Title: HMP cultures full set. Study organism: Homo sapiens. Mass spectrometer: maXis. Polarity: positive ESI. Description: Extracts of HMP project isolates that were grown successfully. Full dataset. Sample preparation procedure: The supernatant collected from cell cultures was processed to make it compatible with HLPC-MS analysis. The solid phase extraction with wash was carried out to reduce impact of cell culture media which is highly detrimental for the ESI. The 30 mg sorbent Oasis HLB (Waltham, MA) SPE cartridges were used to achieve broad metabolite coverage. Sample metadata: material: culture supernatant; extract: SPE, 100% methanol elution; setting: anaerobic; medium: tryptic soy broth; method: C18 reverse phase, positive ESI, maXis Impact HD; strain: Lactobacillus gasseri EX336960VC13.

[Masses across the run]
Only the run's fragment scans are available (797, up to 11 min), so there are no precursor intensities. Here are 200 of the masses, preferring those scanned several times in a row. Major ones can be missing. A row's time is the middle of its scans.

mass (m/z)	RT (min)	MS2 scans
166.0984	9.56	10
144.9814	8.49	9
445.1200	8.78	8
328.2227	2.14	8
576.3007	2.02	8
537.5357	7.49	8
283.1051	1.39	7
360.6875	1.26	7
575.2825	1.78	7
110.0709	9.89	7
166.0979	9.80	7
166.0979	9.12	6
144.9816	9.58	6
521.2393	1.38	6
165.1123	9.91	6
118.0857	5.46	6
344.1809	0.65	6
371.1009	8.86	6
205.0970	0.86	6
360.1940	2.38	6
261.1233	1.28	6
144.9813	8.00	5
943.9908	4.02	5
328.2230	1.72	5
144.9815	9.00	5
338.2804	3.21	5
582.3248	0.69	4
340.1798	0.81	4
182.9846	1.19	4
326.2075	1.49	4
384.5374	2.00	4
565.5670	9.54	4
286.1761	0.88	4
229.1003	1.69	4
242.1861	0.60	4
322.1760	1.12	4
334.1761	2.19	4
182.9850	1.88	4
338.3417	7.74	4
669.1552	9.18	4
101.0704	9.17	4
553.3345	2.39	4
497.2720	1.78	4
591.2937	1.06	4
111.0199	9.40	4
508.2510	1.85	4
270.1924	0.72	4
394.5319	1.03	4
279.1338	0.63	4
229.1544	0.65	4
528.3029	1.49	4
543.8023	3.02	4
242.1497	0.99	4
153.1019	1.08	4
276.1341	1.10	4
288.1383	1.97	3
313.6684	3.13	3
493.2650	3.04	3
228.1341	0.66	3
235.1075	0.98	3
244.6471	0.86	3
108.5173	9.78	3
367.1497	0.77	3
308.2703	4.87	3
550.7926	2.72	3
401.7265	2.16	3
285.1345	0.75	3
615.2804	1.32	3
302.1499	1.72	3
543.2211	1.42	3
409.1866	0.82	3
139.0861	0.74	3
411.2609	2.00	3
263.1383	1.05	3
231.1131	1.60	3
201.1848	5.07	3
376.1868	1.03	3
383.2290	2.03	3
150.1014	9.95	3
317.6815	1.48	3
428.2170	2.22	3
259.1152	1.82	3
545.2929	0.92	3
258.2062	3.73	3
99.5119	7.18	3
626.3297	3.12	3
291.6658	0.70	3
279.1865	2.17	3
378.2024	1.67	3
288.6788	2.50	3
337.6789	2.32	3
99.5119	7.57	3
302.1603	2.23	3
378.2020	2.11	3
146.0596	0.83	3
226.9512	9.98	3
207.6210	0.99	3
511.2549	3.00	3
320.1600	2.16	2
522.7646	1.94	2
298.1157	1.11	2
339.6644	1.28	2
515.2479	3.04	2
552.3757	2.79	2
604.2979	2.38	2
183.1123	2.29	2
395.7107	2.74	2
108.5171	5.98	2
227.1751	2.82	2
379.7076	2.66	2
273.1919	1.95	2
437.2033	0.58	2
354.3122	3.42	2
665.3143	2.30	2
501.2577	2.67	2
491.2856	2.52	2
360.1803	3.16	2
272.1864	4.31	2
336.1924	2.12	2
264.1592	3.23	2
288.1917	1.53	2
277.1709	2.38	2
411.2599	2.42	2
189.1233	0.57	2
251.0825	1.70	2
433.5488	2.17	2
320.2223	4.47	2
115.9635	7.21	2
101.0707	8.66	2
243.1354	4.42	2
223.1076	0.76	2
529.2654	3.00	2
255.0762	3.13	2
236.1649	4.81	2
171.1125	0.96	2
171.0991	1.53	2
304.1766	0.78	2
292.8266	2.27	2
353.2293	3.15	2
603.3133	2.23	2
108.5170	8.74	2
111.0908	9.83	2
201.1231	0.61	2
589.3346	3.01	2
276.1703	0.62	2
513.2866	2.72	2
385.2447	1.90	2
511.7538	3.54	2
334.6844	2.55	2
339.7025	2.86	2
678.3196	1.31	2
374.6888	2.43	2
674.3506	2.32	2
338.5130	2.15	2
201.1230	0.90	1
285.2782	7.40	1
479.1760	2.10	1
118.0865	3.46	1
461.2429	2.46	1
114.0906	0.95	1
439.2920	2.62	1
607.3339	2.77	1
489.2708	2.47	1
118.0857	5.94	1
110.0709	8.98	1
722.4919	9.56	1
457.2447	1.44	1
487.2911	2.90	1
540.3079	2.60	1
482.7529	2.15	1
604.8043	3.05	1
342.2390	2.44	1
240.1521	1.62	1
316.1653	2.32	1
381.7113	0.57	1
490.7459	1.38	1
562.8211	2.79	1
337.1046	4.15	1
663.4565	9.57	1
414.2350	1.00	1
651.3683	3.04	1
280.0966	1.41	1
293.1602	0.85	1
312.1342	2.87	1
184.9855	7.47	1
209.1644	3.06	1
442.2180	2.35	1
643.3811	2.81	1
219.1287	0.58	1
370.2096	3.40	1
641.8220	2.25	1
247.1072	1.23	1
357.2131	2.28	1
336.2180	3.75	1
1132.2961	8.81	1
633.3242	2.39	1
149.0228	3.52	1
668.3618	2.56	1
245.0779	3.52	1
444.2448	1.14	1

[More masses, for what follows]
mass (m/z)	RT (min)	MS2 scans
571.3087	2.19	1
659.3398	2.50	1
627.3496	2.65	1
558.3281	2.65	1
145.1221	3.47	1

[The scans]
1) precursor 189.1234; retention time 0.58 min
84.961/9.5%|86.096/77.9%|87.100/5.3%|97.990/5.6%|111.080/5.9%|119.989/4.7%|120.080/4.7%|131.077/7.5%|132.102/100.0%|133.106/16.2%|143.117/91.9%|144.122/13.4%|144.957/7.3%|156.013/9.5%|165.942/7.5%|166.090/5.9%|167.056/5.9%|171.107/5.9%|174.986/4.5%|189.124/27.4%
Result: Neutral formula C8H16N2O3 ([M+H]+); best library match Gly-Leu, SMILES CC(C)CC(NC(=O)CN)C(=O)O. No standard was run, so an isomer is possible. (Carboxylic acids and derivatives).
Annotated peaks: 86.096 C5H12N+; 132.102 C6H14NO2+; 143.117 C7H15N2O+; 189.124 precursor

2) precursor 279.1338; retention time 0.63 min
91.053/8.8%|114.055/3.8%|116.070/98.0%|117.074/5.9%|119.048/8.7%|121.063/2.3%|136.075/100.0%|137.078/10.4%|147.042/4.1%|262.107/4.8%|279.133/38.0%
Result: Level 2: tyrosyl-proline | C14H18N2O4 | [M+H]+ | NC(Cc1ccc(O)cc1)C(=O)N1CCCC1C(=O)O. (Organic acids and derivatives > Carboxylic acids and derivatives).
Annotated peaks: 91.053 C7H7+ benzyl/tropylium; 114.055 C5H8NO2+ (piece *N1CCCC1C(=O)O); 116.070 C5H10NO2+ (piece *N1CCCC1C(=O)O); 119.048 C8H7O+; 121.063 C8H9O+; 136.075 C8H10NO+ tyrosine immonium; 262.107 C14H16NO4+; 279.133 precursor

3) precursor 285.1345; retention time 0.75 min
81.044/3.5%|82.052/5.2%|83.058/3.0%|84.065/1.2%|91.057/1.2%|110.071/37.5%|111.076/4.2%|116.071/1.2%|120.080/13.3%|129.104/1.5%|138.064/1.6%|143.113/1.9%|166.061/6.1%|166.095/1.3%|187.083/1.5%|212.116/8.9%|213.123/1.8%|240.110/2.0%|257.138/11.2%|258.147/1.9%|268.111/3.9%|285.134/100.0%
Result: Tentatively CYCLO(-HIS-PHE), O=C1NC(Cc2cnc[nH]2)C(=O)NC1Cc1ccccc1 or a related isomer (C15H16N4O2, [M+H]+). Estimated probability 0.69. Likely class: Carboxylic acids and derivatives.
Annotated peaks: 81.044 C4H5N2+; 110.071 C5H8N3+; 120.080 C8H10N+; 166.061 C7H8N3O2+; 257.138 C14H17N4O+; 285.134 precursor

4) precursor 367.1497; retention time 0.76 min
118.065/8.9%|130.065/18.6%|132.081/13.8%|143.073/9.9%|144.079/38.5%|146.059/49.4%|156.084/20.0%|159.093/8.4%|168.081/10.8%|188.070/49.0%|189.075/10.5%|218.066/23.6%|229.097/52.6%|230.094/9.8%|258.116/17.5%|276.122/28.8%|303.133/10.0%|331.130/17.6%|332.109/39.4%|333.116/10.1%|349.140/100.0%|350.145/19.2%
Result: [M+H]+ of C17H22N2O7; probably 1-beta-D-Glucopyranosyl-L-tryptophan, NC(Cc1cn(C2OC(CO)C(O)C(O)C2O)c2ccccc12)C(=O)O or a near isomer. Estimated probability 0.83.
Annotated peaks: 118.065 C8H8N+; 130.065 C9H8N+; 132.081 C9H10N+; 144.079 C10H10N+; 146.059 C9H8NO+; 168.081 C12H10N+; 188.070 C11H10NO2+; 218.066 C8H12NO6+; 229.097 C13H13N2O2+; 276.122 C15H18NO4+; 303.133 C16H19N2O4+; 331.130 C17H19N2O5+; 332.109 C17H18NO6+; 349.140 C17H21N2O6+

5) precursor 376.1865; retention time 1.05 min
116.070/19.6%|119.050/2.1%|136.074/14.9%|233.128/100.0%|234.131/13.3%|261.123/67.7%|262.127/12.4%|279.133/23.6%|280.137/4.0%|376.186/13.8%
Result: [M+H]+ of C19H25N3O5; probably Pro-Tyr-Pro, O=C(NC(Cc1ccc(O)cc1)C(=O)N1CCCC1C(=O)O)C1CCCN1 or a near isomer. Estimated probability 0.74.
Annotated peaks: 116.070 C5H10NO2+; 136.074 C8H10NO+; 233.128 C13H17N2O2+; 261.123 C14H17N2O3+; 279.133 C14H19N2O4+; 376.186 precursor

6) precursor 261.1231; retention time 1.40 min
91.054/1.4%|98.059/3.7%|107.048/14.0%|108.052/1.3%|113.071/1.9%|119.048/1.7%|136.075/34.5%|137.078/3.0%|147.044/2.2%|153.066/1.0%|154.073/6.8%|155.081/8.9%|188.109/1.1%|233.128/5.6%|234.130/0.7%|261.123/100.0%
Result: Formula C14H16N2O3, ion [M+H]+. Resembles cyclo(tyrosyl-prolyl) (c1(O)ccc(CC2N=C(O)C3CCCN3C2=O)cc1) but not peak for peak; possibly an isomer. (Carboxylic acids and derivatives).
Annotated peaks: 91.054 C7H7+; 98.059 C5H8NO+; 107.048 C7H7O+; 113.071 C5H9N2O+; 119.048 C8H7O+; 136.075 C8H10NO+; 147.044 C9H7O2+; 153.066 C7H9N2O2+; 154.073 C7H10N2O2+•; 155.081 C7H11N2O2+; 233.128 C13H17N2O2+; 261.123 precursor

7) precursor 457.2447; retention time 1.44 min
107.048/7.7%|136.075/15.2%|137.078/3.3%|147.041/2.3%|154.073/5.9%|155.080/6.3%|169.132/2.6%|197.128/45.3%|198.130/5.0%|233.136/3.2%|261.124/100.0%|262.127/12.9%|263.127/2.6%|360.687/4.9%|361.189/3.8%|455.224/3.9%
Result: Tentatively Mabetailiamide, CC(C)C1NC(=O)C2CCCN2C(=O)C(Cc2ccc(O)cc2)NC(=O)C2CCCN2C1=O or a related isomer (C24H32N4O5, [M+H]+). Estimated probability 0.58. Likely class: Carboxylic acids and derivatives.
Annotated peaks: 136.075 C8H10NO+; 197.128 C10H17N2O2+; 261.124 C14H17N2O3+

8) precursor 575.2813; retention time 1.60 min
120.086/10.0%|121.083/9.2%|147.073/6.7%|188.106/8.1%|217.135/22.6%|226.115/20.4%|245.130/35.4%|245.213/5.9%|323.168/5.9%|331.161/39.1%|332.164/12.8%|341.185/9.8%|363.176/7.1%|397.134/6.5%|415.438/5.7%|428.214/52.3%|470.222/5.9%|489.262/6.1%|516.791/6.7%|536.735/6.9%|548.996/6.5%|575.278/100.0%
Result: Tentatively NC(=O)CCC(NC(=O)C1CCCN1C(=O)C1CCCN1C(=O)C(N)Cc1ccccc1)C(=O)NC(CO)C(=O)O or a related isomer (C27H38N6O8, [M+H]+). Estimated probability 0.69. Likely class: Polypeptides. A better scan would help confirm this.
Annotated peaks: 188.106 C12H14NO+; 226.115 C5H16N5O5+; 245.130 C14H17N2O2+; 245.213 C17H27N+•; 331.161 C13H23N4O6+; 341.185 C20H25N2O3+; 397.134 C16H21N4O8+; 470.222 C20H32N5O8+; 575.278 precursor

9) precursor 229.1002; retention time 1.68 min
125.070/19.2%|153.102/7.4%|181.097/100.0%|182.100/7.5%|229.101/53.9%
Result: Tentatively cyclo(methionylpropyl), CSCCC1NC(=O)C2CCCN2C1=O or a related isomer (C10H16N2O2S, [M+H]+). Estimated probability 0.60.
Annotated peaks: 125.070 C6H9N2O+; 153.102 C8H13N2O+; 181.097 C9H13N2O2+; 229.101 precursor

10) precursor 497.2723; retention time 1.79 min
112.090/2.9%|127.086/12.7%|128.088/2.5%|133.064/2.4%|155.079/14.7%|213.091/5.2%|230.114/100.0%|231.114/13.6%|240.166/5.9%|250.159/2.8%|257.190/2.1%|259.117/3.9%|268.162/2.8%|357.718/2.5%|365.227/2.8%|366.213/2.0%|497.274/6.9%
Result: Tentatively CCC(C)C(NC(=O)C1CCCN1C(=O)CN)C(=O)N1CCCC1C(=O)NC(CC(N)=O)C(=O)O or a related isomer (C22H36N6O7, [M+H]+). Estimated probability 0.52. Likely class: Polypeptides.
Annotated peaks: 127.086 C6H11N2O+; 155.079 C5H9N5O+•; 213.091 C14H13O2+; 230.114 C9H16N3O4+; 240.166 C7H22N5O4+; 497.274 precursor

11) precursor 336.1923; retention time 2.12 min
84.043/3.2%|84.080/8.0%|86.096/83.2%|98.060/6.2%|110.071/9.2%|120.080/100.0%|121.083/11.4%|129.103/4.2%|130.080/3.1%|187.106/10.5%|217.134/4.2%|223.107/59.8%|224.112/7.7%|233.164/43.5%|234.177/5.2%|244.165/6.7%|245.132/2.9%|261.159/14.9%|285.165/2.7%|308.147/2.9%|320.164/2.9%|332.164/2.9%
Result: Tentatively Leu-Phe-Gly, CC(C)CC(N)C(=O)NC(Cc1ccccc1)C(=O)NCC(=O)O or a related isomer (C17H25N3O4, [M+H]+). Estimated probability 0.52. Likely class: Polypeptides.
Possible structures for C17H25N3O4 [M+H]+ (probability): Leu-Phe-Gly, CC(C)CC(N)C(=O)NC(Cc1ccccc1)C(=O)NCC(=O)O (38%); Ile-Phe-Gly, CCC(C)C(N)C(=O)NC(Cc1ccccc1)C(=O)NCC(=O)O (7%); other (55%)
Annotated peaks: 84.080 C5H10N+; 86.096 C5H12N+; 98.060 C5H8NO+; 110.071 C5H8N3+; 120.080 C8H10N+; 129.103 C6H13N2O+; 187.106 C8H15N2O3+; 217.134 C13H17N2O+; 223.107 C11H15N2O3+; 233.164 C14H21N2O+; 244.165 C11H22N3O3+; 261.159 C15H21N2O2+

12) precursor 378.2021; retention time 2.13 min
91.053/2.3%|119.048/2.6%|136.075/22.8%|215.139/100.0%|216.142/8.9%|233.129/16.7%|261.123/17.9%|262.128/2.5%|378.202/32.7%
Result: [M+H]+ of C19H27N3O5; probably Tyr-Pro-Val, CC(C)C(NC(=O)C1CCCN1C(=O)C(N)Cc1ccc(O)cc1)C(=O)O or a near isomer. Estimated probability 0.73. Likely class: Carboxylic acids and derivatives.
Annotated peaks: 136.075 C8H10NO+; 215.139 C10H19N2O3+; 233.129 C13H17N2O2+; 261.123 C14H17N2O3+; 378.202 precursor

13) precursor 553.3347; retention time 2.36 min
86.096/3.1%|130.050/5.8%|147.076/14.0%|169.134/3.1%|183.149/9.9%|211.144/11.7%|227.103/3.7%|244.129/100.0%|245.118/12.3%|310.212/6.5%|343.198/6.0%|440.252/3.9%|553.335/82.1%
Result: Tentatively CC(C)CC(N)C(=O)N1CCCC1C(=O)NC(C(=O)N1CCCC1C(=O)NC(CCC(N)=O)C(=O)O)C(C)C or a related isomer (C26H44N6O7, [M+H]+). Estimated probability 0.58.
Annotated peaks: 130.050 C5H8NO3+; 147.076 C5H11N2O3+; 183.149 C10H19N2O+; 211.144 C11H19N2O2+; 244.129 C10H18N3O4+; 310.212 C16H28N3O3+; 553.335 precursor

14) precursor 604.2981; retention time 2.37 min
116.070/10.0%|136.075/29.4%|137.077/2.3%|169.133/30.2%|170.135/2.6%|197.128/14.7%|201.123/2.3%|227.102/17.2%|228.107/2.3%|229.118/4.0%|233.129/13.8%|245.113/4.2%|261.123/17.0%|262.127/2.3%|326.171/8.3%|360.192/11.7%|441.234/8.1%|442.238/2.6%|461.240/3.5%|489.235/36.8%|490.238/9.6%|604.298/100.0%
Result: [M+H]+ of C29H41N5O9; probably beta-casochemotide-1, CC(C)C(NC(=O)C1CCCN1C(=O)C(N)Cc1ccc(O)cc1)C(=O)NC(CCC(=O)O)C(=O)N1CCCC1C(=O)O or a near isomer. Estimated probability 0.78. Likely class: Polypeptides.
Annotated peaks: 116.070 C5H10NO2+; 136.075 C8H10NO+; 169.133 C9H17N2O+; 197.128 C10H17N2O2+; 201.123 C9H17N2O3+; 227.102 C10H15N2O4+; 229.118 C10H17N2O4+; 233.129 C13H17N2O2+; 245.113 C10H17N2O5+; 261.123 C14H17N2O3+; 326.171 C15H24N3O5+; 489.235 C24H33N4O7+; 604.298 precursor

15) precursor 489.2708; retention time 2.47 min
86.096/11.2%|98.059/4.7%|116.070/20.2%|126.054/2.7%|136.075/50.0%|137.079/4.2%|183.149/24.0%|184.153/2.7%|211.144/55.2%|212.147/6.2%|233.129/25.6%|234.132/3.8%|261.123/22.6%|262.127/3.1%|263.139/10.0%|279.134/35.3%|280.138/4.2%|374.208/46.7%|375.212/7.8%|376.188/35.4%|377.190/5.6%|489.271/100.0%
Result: Tentatively CC(C)CC(N)C(=O)N1CCCC1C(=O)NC(Cc1ccc(O)cc1)C(=O)N1CCCC1C(=O)O or a related isomer (C25H36N4O6, [M+H]+). Estimated probability 0.52. Likely class: Polypeptides.
Possible structures for C25H36N4O6 [M+H]+ (probability): CC(C)CC(N)C(=O)N1CCCC1C(=O)NC(Cc1ccc(O)cc1)C(=O)N1CCCC1C(=O)O (34%); CCC(C)C(N)C(=O)N1CCCC1C(=O)NC(Cc1ccc(O)cc1)C(=O)N1CCCC1C(=O)O (in silico) (6%); other (60%)
Annotated peaks: 86.096 C5H12N+; 98.059 C5H8NO+; 116.070 C5H10NO2+; 126.054 C6H8NO2+; 136.075 C8H10NO+; 183.149 C10H19N2O+; 211.144 C11H19N2O2+; 233.129 C13H17N2O2+; 261.123 C14H17N2O3+; 263.139 C14H19N2O3+; 279.134 C14H19N2O4+; 374.208 C20H28N3O4+; 489.271 precursor

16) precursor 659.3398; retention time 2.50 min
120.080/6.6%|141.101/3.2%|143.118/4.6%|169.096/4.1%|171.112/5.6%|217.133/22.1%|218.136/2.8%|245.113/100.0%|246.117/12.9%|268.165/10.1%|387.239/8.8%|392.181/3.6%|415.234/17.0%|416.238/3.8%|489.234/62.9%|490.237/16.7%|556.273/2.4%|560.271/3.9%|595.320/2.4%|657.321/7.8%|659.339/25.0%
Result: [M+H]+ of C32H46N6O9; probably CC(NC(=O)C(N)C(C)C)C(=O)N1CCCC1C(=O)NC(Cc1ccccc1)C(=O)N1CCCC1C(=O)NC(CCC(=O)O)C(=O)O or a near isomer. Estimated probability 0.79. Likely class: Carboxylic acids and derivatives.
Annotated peaks: 120.080 C8H10N+; 143.118 C7H15N2O+; 169.096 C8H13N2O2+; 171.112 C8H15N2O2+; 217.133 C13H17N2O+; 268.165 C13H22N3O3+; 659.339 precursor

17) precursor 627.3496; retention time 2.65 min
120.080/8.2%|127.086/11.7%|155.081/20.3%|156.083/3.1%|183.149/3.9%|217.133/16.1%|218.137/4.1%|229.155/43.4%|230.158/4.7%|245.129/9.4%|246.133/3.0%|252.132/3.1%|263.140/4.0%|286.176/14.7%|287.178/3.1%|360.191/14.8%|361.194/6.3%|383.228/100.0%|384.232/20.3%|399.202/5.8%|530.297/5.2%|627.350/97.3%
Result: [M+H]+ of C32H46N6O7; probably Isoleucine, L-prolyl-phenylalanyl-prolylglycyl-prolyl-, CCC(C)C(NC(=O)C1CCCN1C(=O)CNC(=O)C1CCCN1C(=O)C(Cc1ccccc1)NC(=O)C1CCCN1)C(=O)O or a near isomer. Estimated probability 0.70. Likely class: Polypeptides.
Annotated peaks: 120.080 C8H10N+; 127.086 C6H11N2O+; 155.081 C7H11N2O2+; 217.133 C13H17N2O+; 229.155 C11H21N2O3+; 245.129 C14H17N2O2+; 286.176 C13H24N3O4+; 360.191 C19H26N3O4+; 383.228 C18H31N4O5+; 399.202 C21H27N4O4+; 530.297 C27H40N5O6+; 627.350 precursor

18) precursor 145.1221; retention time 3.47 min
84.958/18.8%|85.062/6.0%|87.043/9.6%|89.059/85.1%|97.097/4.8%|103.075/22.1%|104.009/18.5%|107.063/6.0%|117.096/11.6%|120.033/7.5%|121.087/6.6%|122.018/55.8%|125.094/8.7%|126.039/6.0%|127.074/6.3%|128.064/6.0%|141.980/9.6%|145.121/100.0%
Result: [M+H]+ of C8H16O2; best candidate, uncertain: octanoate, CCCCCCCC(=O)O.

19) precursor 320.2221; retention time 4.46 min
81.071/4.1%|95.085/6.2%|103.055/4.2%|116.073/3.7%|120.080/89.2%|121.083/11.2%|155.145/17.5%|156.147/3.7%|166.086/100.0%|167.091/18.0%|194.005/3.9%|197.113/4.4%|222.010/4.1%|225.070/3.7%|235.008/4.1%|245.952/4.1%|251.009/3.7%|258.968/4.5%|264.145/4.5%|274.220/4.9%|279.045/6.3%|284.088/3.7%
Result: [M+H]+ of C19H29NO3; probably Phe-C10:0, CCCCCCCCCC(=O)NC(Cc1ccccc1)C(=O)O or a near isomer. Estimated probability 0.75. Likely class: Carboxylic acids and derivatives. A better scan would help confirm this.
Possible structures for C19H29NO3 [M+H]+ (probability): Phe-C10:0, CCCCCCCCCC(=O)NC(Cc1ccccc1)C(=O)O (47%); 2-(3,7-dimethyloctanoylamino)-3-phenylpropanoic acid, CC(C)CCCC(C)CC(=O)NC(Cc1ccccc1)C(=O)O (9%); other (44%)
Annotated peaks: 95.085 C7H11+; 103.055 C8H7+; 120.080 C8H10N+; 166.086 C9H12NO2+

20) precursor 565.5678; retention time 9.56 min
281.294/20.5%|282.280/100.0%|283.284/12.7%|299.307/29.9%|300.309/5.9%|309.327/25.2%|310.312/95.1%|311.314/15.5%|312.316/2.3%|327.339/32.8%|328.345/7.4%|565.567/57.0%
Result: [M+H]+ of C36H72N2O2; probably N-[2-(hexadecanoylamino)ethyl]octadecanamide, CCCCCCCCCCCCCCCCCC(=O)NCCNC(=O)CCCCCCCCCCCCCCC or a near isomer. Estimated probability 0.73. Likely class: Fatty Acyls.
Annotated peaks: 281.294 C18H37N2+; 282.280 C18H36NO+; 299.307 C18H39N2O+; 309.327 C20H41N2+; 310.312 C20H40NO+; 565.567 precursor

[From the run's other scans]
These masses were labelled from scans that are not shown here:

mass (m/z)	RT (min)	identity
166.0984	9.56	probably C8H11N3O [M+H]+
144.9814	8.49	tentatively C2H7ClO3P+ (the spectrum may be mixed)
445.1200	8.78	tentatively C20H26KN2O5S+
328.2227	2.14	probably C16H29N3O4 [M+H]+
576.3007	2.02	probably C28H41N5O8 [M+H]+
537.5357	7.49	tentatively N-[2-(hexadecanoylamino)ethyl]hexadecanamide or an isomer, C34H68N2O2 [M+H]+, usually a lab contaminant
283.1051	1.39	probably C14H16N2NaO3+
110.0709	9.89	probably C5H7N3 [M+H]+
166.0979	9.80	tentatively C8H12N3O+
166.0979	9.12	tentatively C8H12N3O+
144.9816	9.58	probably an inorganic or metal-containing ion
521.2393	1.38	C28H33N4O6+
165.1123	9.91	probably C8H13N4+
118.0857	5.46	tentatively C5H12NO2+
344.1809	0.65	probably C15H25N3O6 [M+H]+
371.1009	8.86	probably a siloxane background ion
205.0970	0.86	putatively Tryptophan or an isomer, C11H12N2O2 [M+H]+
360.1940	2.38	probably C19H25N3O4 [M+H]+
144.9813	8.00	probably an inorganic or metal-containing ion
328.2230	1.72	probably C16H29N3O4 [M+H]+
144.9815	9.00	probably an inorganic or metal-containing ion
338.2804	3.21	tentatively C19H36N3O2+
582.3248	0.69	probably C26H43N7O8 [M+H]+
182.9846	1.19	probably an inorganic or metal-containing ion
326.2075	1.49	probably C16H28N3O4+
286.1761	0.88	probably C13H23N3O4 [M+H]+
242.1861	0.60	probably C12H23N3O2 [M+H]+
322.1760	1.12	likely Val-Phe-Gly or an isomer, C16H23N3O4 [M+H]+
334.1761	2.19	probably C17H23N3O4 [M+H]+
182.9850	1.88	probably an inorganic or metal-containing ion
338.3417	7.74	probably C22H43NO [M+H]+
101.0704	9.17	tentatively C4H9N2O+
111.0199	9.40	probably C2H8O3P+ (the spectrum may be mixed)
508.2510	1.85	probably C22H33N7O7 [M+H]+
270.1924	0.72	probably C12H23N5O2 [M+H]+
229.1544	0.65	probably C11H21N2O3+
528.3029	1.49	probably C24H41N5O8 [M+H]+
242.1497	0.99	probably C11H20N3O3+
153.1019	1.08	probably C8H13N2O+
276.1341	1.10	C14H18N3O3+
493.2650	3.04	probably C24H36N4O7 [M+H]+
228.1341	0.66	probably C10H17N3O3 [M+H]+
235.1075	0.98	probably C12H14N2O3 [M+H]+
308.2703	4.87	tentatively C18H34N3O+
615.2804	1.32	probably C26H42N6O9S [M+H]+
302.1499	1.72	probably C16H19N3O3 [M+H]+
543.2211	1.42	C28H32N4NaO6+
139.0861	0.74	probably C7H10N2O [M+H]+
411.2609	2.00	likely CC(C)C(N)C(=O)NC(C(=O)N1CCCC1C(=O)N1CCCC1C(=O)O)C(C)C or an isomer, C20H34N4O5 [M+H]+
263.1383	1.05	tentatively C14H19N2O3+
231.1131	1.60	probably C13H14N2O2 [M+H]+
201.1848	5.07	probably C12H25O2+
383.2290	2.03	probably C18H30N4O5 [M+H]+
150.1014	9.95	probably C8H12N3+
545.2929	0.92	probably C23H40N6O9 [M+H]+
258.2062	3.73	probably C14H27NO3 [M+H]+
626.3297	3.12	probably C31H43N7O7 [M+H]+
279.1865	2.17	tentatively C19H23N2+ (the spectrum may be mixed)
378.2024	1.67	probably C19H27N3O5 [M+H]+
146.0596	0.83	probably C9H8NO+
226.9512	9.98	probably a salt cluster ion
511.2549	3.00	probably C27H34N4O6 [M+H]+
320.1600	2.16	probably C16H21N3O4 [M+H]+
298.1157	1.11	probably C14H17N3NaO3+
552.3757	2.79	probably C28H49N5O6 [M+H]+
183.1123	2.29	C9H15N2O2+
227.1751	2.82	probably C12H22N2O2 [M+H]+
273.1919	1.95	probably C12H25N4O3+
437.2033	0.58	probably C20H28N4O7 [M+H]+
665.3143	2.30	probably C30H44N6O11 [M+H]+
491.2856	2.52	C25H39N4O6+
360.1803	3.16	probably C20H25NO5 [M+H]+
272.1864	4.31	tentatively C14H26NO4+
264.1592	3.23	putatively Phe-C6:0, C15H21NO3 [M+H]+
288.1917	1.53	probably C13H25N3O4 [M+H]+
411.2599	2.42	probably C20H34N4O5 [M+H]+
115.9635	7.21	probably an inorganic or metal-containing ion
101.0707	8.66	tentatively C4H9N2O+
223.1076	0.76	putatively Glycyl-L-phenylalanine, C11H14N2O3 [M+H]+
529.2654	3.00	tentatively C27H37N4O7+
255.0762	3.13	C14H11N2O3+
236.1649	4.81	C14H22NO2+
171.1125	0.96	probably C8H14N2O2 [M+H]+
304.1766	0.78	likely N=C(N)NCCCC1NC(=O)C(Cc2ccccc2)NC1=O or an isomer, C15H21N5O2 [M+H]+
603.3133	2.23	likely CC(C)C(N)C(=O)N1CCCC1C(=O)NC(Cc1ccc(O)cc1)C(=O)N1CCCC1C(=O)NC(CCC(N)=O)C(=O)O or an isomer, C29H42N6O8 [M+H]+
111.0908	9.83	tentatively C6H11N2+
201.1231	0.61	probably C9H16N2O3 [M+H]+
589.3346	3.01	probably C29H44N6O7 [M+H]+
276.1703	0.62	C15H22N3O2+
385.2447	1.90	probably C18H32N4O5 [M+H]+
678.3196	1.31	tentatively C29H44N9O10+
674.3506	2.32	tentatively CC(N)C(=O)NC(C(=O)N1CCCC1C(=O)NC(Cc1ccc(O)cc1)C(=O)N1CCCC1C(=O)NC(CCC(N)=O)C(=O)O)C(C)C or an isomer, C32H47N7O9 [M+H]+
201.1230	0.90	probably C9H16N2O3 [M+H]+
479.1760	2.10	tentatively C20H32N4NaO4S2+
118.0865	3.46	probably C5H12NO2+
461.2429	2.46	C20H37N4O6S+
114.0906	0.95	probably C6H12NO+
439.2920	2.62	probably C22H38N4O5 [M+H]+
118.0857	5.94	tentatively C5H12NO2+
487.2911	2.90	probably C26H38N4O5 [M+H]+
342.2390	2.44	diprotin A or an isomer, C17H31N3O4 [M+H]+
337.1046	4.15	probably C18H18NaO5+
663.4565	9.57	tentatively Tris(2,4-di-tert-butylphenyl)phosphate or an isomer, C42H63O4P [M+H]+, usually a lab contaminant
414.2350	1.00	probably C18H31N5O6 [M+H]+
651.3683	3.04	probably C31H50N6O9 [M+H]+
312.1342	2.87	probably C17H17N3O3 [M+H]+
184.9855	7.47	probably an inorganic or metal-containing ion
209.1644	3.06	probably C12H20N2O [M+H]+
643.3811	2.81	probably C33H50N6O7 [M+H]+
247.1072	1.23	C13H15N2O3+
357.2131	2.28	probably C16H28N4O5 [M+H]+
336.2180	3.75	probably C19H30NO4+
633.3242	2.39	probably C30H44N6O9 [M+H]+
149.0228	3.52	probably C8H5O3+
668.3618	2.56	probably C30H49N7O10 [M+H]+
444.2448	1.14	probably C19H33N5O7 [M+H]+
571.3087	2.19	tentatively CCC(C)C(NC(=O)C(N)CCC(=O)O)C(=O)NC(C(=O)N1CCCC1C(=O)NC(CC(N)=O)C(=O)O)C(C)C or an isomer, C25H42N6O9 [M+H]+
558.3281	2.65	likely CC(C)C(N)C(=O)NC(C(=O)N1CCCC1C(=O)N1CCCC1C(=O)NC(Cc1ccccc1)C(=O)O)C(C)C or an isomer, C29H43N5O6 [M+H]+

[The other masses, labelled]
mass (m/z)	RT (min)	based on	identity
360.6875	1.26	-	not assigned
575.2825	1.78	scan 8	tentatively NC(=O)CCC(NC(=O)C1CCCN1C(=O)C1CCCN1C(=O)C(N)Cc1ccccc1)C(=O)NC(CO)C(=O)O or an isomer, C27H38N6O8 [M+H]+
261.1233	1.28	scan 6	tentatively cyclo(tyrosyl-prolyl) or an isomer, C14H16N2O3 [M+H]+
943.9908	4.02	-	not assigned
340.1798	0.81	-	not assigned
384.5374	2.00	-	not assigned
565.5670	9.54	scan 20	likely N-[2-(hexadecanoylamino)ethyl]octadecanamide or an isomer, C36H72N2O2 [M+H]+, usually a lab contaminant
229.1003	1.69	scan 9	tentatively cyclo(methionylpropyl) or an isomer, C10H16N2O2S [M+H]+
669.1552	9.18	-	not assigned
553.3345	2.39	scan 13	tentatively CC(C)CC(N)C(=O)N1CCCC1C(=O)NC(C(=O)N1CCCC1C(=O)NC(CCC(N)=O)C(=O)O)C(C)C or an isomer, C26H44N6O7 [M+H]+
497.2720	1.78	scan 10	tentatively CCC(C)C(NC(=O)C1CCCN1C(=O)CN)C(=O)N1CCCC1C(=O)NC(CC(N)=O)C(=O)O or an isomer, C22H36N6O7 [M+H]+
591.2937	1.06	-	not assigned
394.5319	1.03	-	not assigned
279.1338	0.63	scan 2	putatively tyrosyl-proline, C14H18N2O4 [M+H]+
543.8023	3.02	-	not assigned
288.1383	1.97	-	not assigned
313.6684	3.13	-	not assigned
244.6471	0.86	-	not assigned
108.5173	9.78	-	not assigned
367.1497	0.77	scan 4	likely 1-beta-D-Glucopyranosyl-L-tryptophan or an isomer, C17H22N2O7 [M+H]+
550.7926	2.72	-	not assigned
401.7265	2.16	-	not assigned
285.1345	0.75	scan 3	tentatively CYCLO(-HIS-PHE) or an isomer, C15H16N4O2 [M+H]+
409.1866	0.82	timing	probably [2M+H]+ of the molecule that gives 205.0970 (putatively Tryptophan or an isomer)
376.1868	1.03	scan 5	likely Pro-Tyr-Pro or an isomer, C19H25N3O5 [M+H]+
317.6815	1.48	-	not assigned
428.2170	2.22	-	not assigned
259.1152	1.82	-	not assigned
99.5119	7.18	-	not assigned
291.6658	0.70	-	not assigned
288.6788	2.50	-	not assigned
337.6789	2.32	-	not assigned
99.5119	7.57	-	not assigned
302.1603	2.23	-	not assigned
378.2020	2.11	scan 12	likely Tyr-Pro-Val or an isomer, C19H27N3O5 [M+H]+
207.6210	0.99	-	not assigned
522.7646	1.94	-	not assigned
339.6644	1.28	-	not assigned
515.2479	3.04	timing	probably [M+Na]+ of the molecule that gives 493.2650 (C24H36N4O7)
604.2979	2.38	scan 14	likely beta-casochemotide-1 or an isomer, C29H41N5O9 [M+H]+
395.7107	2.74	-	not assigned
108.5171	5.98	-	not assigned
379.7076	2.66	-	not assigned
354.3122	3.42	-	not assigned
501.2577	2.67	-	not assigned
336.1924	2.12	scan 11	tentatively Leu-Phe-Gly or an isomer, C17H25N3O4 [M+H]+
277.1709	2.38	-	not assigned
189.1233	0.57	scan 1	putatively Gly-Leu or an isomer, C8H16N2O3 [M+H]+
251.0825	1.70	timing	probably [M+Na]+ of the molecule that gives 229.1003 (tentatively cyclo(methionylpropyl) or an isomer)
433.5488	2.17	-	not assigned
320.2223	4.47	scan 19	likely Phe-C10:0 or an isomer, C19H29NO3 [M+H]+
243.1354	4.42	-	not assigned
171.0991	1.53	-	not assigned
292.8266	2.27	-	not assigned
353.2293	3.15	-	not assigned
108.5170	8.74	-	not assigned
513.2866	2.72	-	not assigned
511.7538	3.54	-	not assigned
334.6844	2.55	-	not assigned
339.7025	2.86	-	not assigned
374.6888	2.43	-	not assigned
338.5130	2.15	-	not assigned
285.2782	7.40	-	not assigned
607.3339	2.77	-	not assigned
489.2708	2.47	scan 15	tentatively CC(C)CC(N)C(=O)N1CCCC1C(=O)NC(Cc1ccc(O)cc1)C(=O)N1CCCC1C(=O)O or an isomer, C25H36N4O6 [M+H]+
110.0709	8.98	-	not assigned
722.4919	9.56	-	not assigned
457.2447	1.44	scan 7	tentatively Mabetailiamide or an isomer, C24H32N4O5 [M+H]+
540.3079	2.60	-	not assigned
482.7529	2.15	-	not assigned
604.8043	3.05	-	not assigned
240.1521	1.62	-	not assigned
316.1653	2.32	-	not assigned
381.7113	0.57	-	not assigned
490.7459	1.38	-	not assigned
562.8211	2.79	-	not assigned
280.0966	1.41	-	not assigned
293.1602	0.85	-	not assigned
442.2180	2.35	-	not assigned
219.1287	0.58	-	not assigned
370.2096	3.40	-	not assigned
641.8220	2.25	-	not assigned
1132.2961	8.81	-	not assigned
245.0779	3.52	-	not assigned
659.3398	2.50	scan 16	likely CC(NC(=O)C(N)C(C)C)C(=O)N1CCCC1C(=O)NC(Cc1ccccc1)C(=O)N1CCCC1C(=O)NC(CCC(=O)O)C(=O)O or an isomer, C32H46N6O9 [M+H]+
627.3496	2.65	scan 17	likely Isoleucine, L-prolyl-phenylalanyl-prolylglycyl-prolyl- or an isomer, C32H46N6O7 [M+H]+
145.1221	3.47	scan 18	tentatively octanoate, C8H16O2 [M+H]+

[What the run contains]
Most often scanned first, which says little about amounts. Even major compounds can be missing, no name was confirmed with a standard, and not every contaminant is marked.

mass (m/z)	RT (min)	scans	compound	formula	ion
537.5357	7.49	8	tentatively N-[2-(hexadecanoylamino)ethyl]hexadecanamide or an isomer, usually a lab contaminant	C34H68N2O2	[M+H]+
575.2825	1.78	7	tentatively NC(=O)CCC(NC(=O)C1CCCN1C(=O)C1CCCN1C(=O)C(N)Cc1ccccc1)C(=O)NC(CO)C(=O)O or an isomer	C27H38N6O8	[M+H]+
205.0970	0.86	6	putatively Tryptophan or an isomer	C11H12N2O2	[M+H]+
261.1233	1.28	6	tentatively cyclo(tyrosyl-prolyl) or an isomer	C14H16N2O3	[M+H]+
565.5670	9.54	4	likely N-[2-(hexadecanoylamino)ethyl]octadecanamide or an isomer, usually a lab contaminant	C36H72N2O2	[M+H]+
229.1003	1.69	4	tentatively cyclo(methionylpropyl) or an isomer	C10H16N2O2S	[M+H]+
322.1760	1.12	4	likely Val-Phe-Gly or an isomer	C16H23N3O4	[M+H]+
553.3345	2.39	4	tentatively CC(C)CC(N)C(=O)N1CCCC1C(=O)NC(C(=O)N1CCCC1C(=O)NC(CCC(N)=O)C(=O)O)C(C)C or an isomer	C26H44N6O7	[M+H]+
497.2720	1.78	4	tentatively CCC(C)C(NC(=O)C1CCCN1C(=O)CN)C(=O)N1CCCC1C(=O)NC(CC(N)=O)C(=O)O or an isomer	C22H36N6O7	[M+H]+
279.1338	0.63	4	putatively tyrosyl-proline	C14H18N2O4	[M+H]+
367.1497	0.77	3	likely 1-beta-D-Glucopyranosyl-L-tryptophan or an isomer	C17H22N2O7	[M+H]+
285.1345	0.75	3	tentatively CYCLO(-HIS-PHE) or an isomer	C15H16N4O2	[M+H]+
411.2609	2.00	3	likely CC(C)C(N)C(=O)NC(C(=O)N1CCCC1C(=O)N1CCCC1C(=O)O)C(C)C or an isomer	C20H34N4O5	[M+H]+
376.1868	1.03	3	likely Pro-Tyr-Pro or an isomer	C19H25N3O5	[M+H]+
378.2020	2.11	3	likely Tyr-Pro-Val or an isomer	C19H27N3O5	[M+H]+
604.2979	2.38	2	likely beta-casochemotide-1 or an isomer	C29H41N5O9	[M+H]+
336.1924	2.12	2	tentatively Leu-Phe-Gly or an isomer	C17H25N3O4	[M+H]+
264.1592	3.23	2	putatively Phe-C6:0	C15H21NO3	[M+H]+
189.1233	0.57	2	putatively Gly-Leu or an isomer	C8H16N2O3	[M+H]+
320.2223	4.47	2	likely Phe-C10:0 or an isomer	C19H29NO3	[M+H]+
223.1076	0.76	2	putatively Glycyl-L-phenylalanine	C11H14N2O3	[M+H]+
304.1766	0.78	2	likely N=C(N)NCCCC1NC(=O)C(Cc2ccccc2)NC1=O or an isomer	C15H21N5O2	[M+H]+
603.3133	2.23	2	likely CC(C)C(N)C(=O)N1CCCC1C(=O)NC(Cc1ccc(O)cc1)C(=O)N1CCCC1C(=O)NC(CCC(N)=O)C(=O)O or an isomer	C29H42N6O8	[M+H]+
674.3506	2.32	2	tentatively CC(N)C(=O)NC(C(=O)N1CCCC1C(=O)NC(Cc1ccc(O)cc1)C(=O)N1CCCC1C(=O)NC(CCC(N)=O)C(=O)O)C(C)C or an isomer	C32H47N7O9	[M+H]+
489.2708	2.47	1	tentatively CC(C)CC(N)C(=O)N1CCCC1C(=O)NC(Cc1ccc(O)cc1)C(=O)N1CCCC1C(=O)O or an isomer	C25H36N4O6	[M+H]+
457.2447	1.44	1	tentatively Mabetailiamide or an isomer	C24H32N4O5	[M+H]+
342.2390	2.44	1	diprotin A or an isomer	C17H31N3O4	[M+H]+
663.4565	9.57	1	tentatively Tris(2,4-di-tert-butylphenyl)phosphate or an isomer, usually a lab contaminant	C42H63O4P	[M+H]+
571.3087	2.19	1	tentatively CCC(C)C(NC(=O)C(N)CCC(=O)O)C(=O)NC(C(=O)N1CCCC1C(=O)NC(CC(N)=O)C(=O)O)C(C)C or an isomer	C25H42N6O9	[M+H]+
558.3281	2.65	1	likely CC(C)C(N)C(=O)NC(C(=O)N1CCCC1C(=O)N1CCCC1C(=O)NC(Cc1ccccc1)C(=O)O)C(C)C or an isomer	C29H43N5O6	[M+H]+
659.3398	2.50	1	likely CC(NC(=O)C(N)C(C)C)C(=O)N1CCCC1C(=O)NC(Cc1ccccc1)C(=O)N1CCCC1C(=O)NC(CCC(=O)O)C(=O)O or an isomer	C32H46N6O9	[M+H]+
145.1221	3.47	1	tentatively octanoate	C8H16O2	[M+H]+
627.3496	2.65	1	likely Isoleucine, L-prolyl-phenylalanyl-prolylglycyl-prolyl- or an isomer	C32H46N6O7	[M+H]+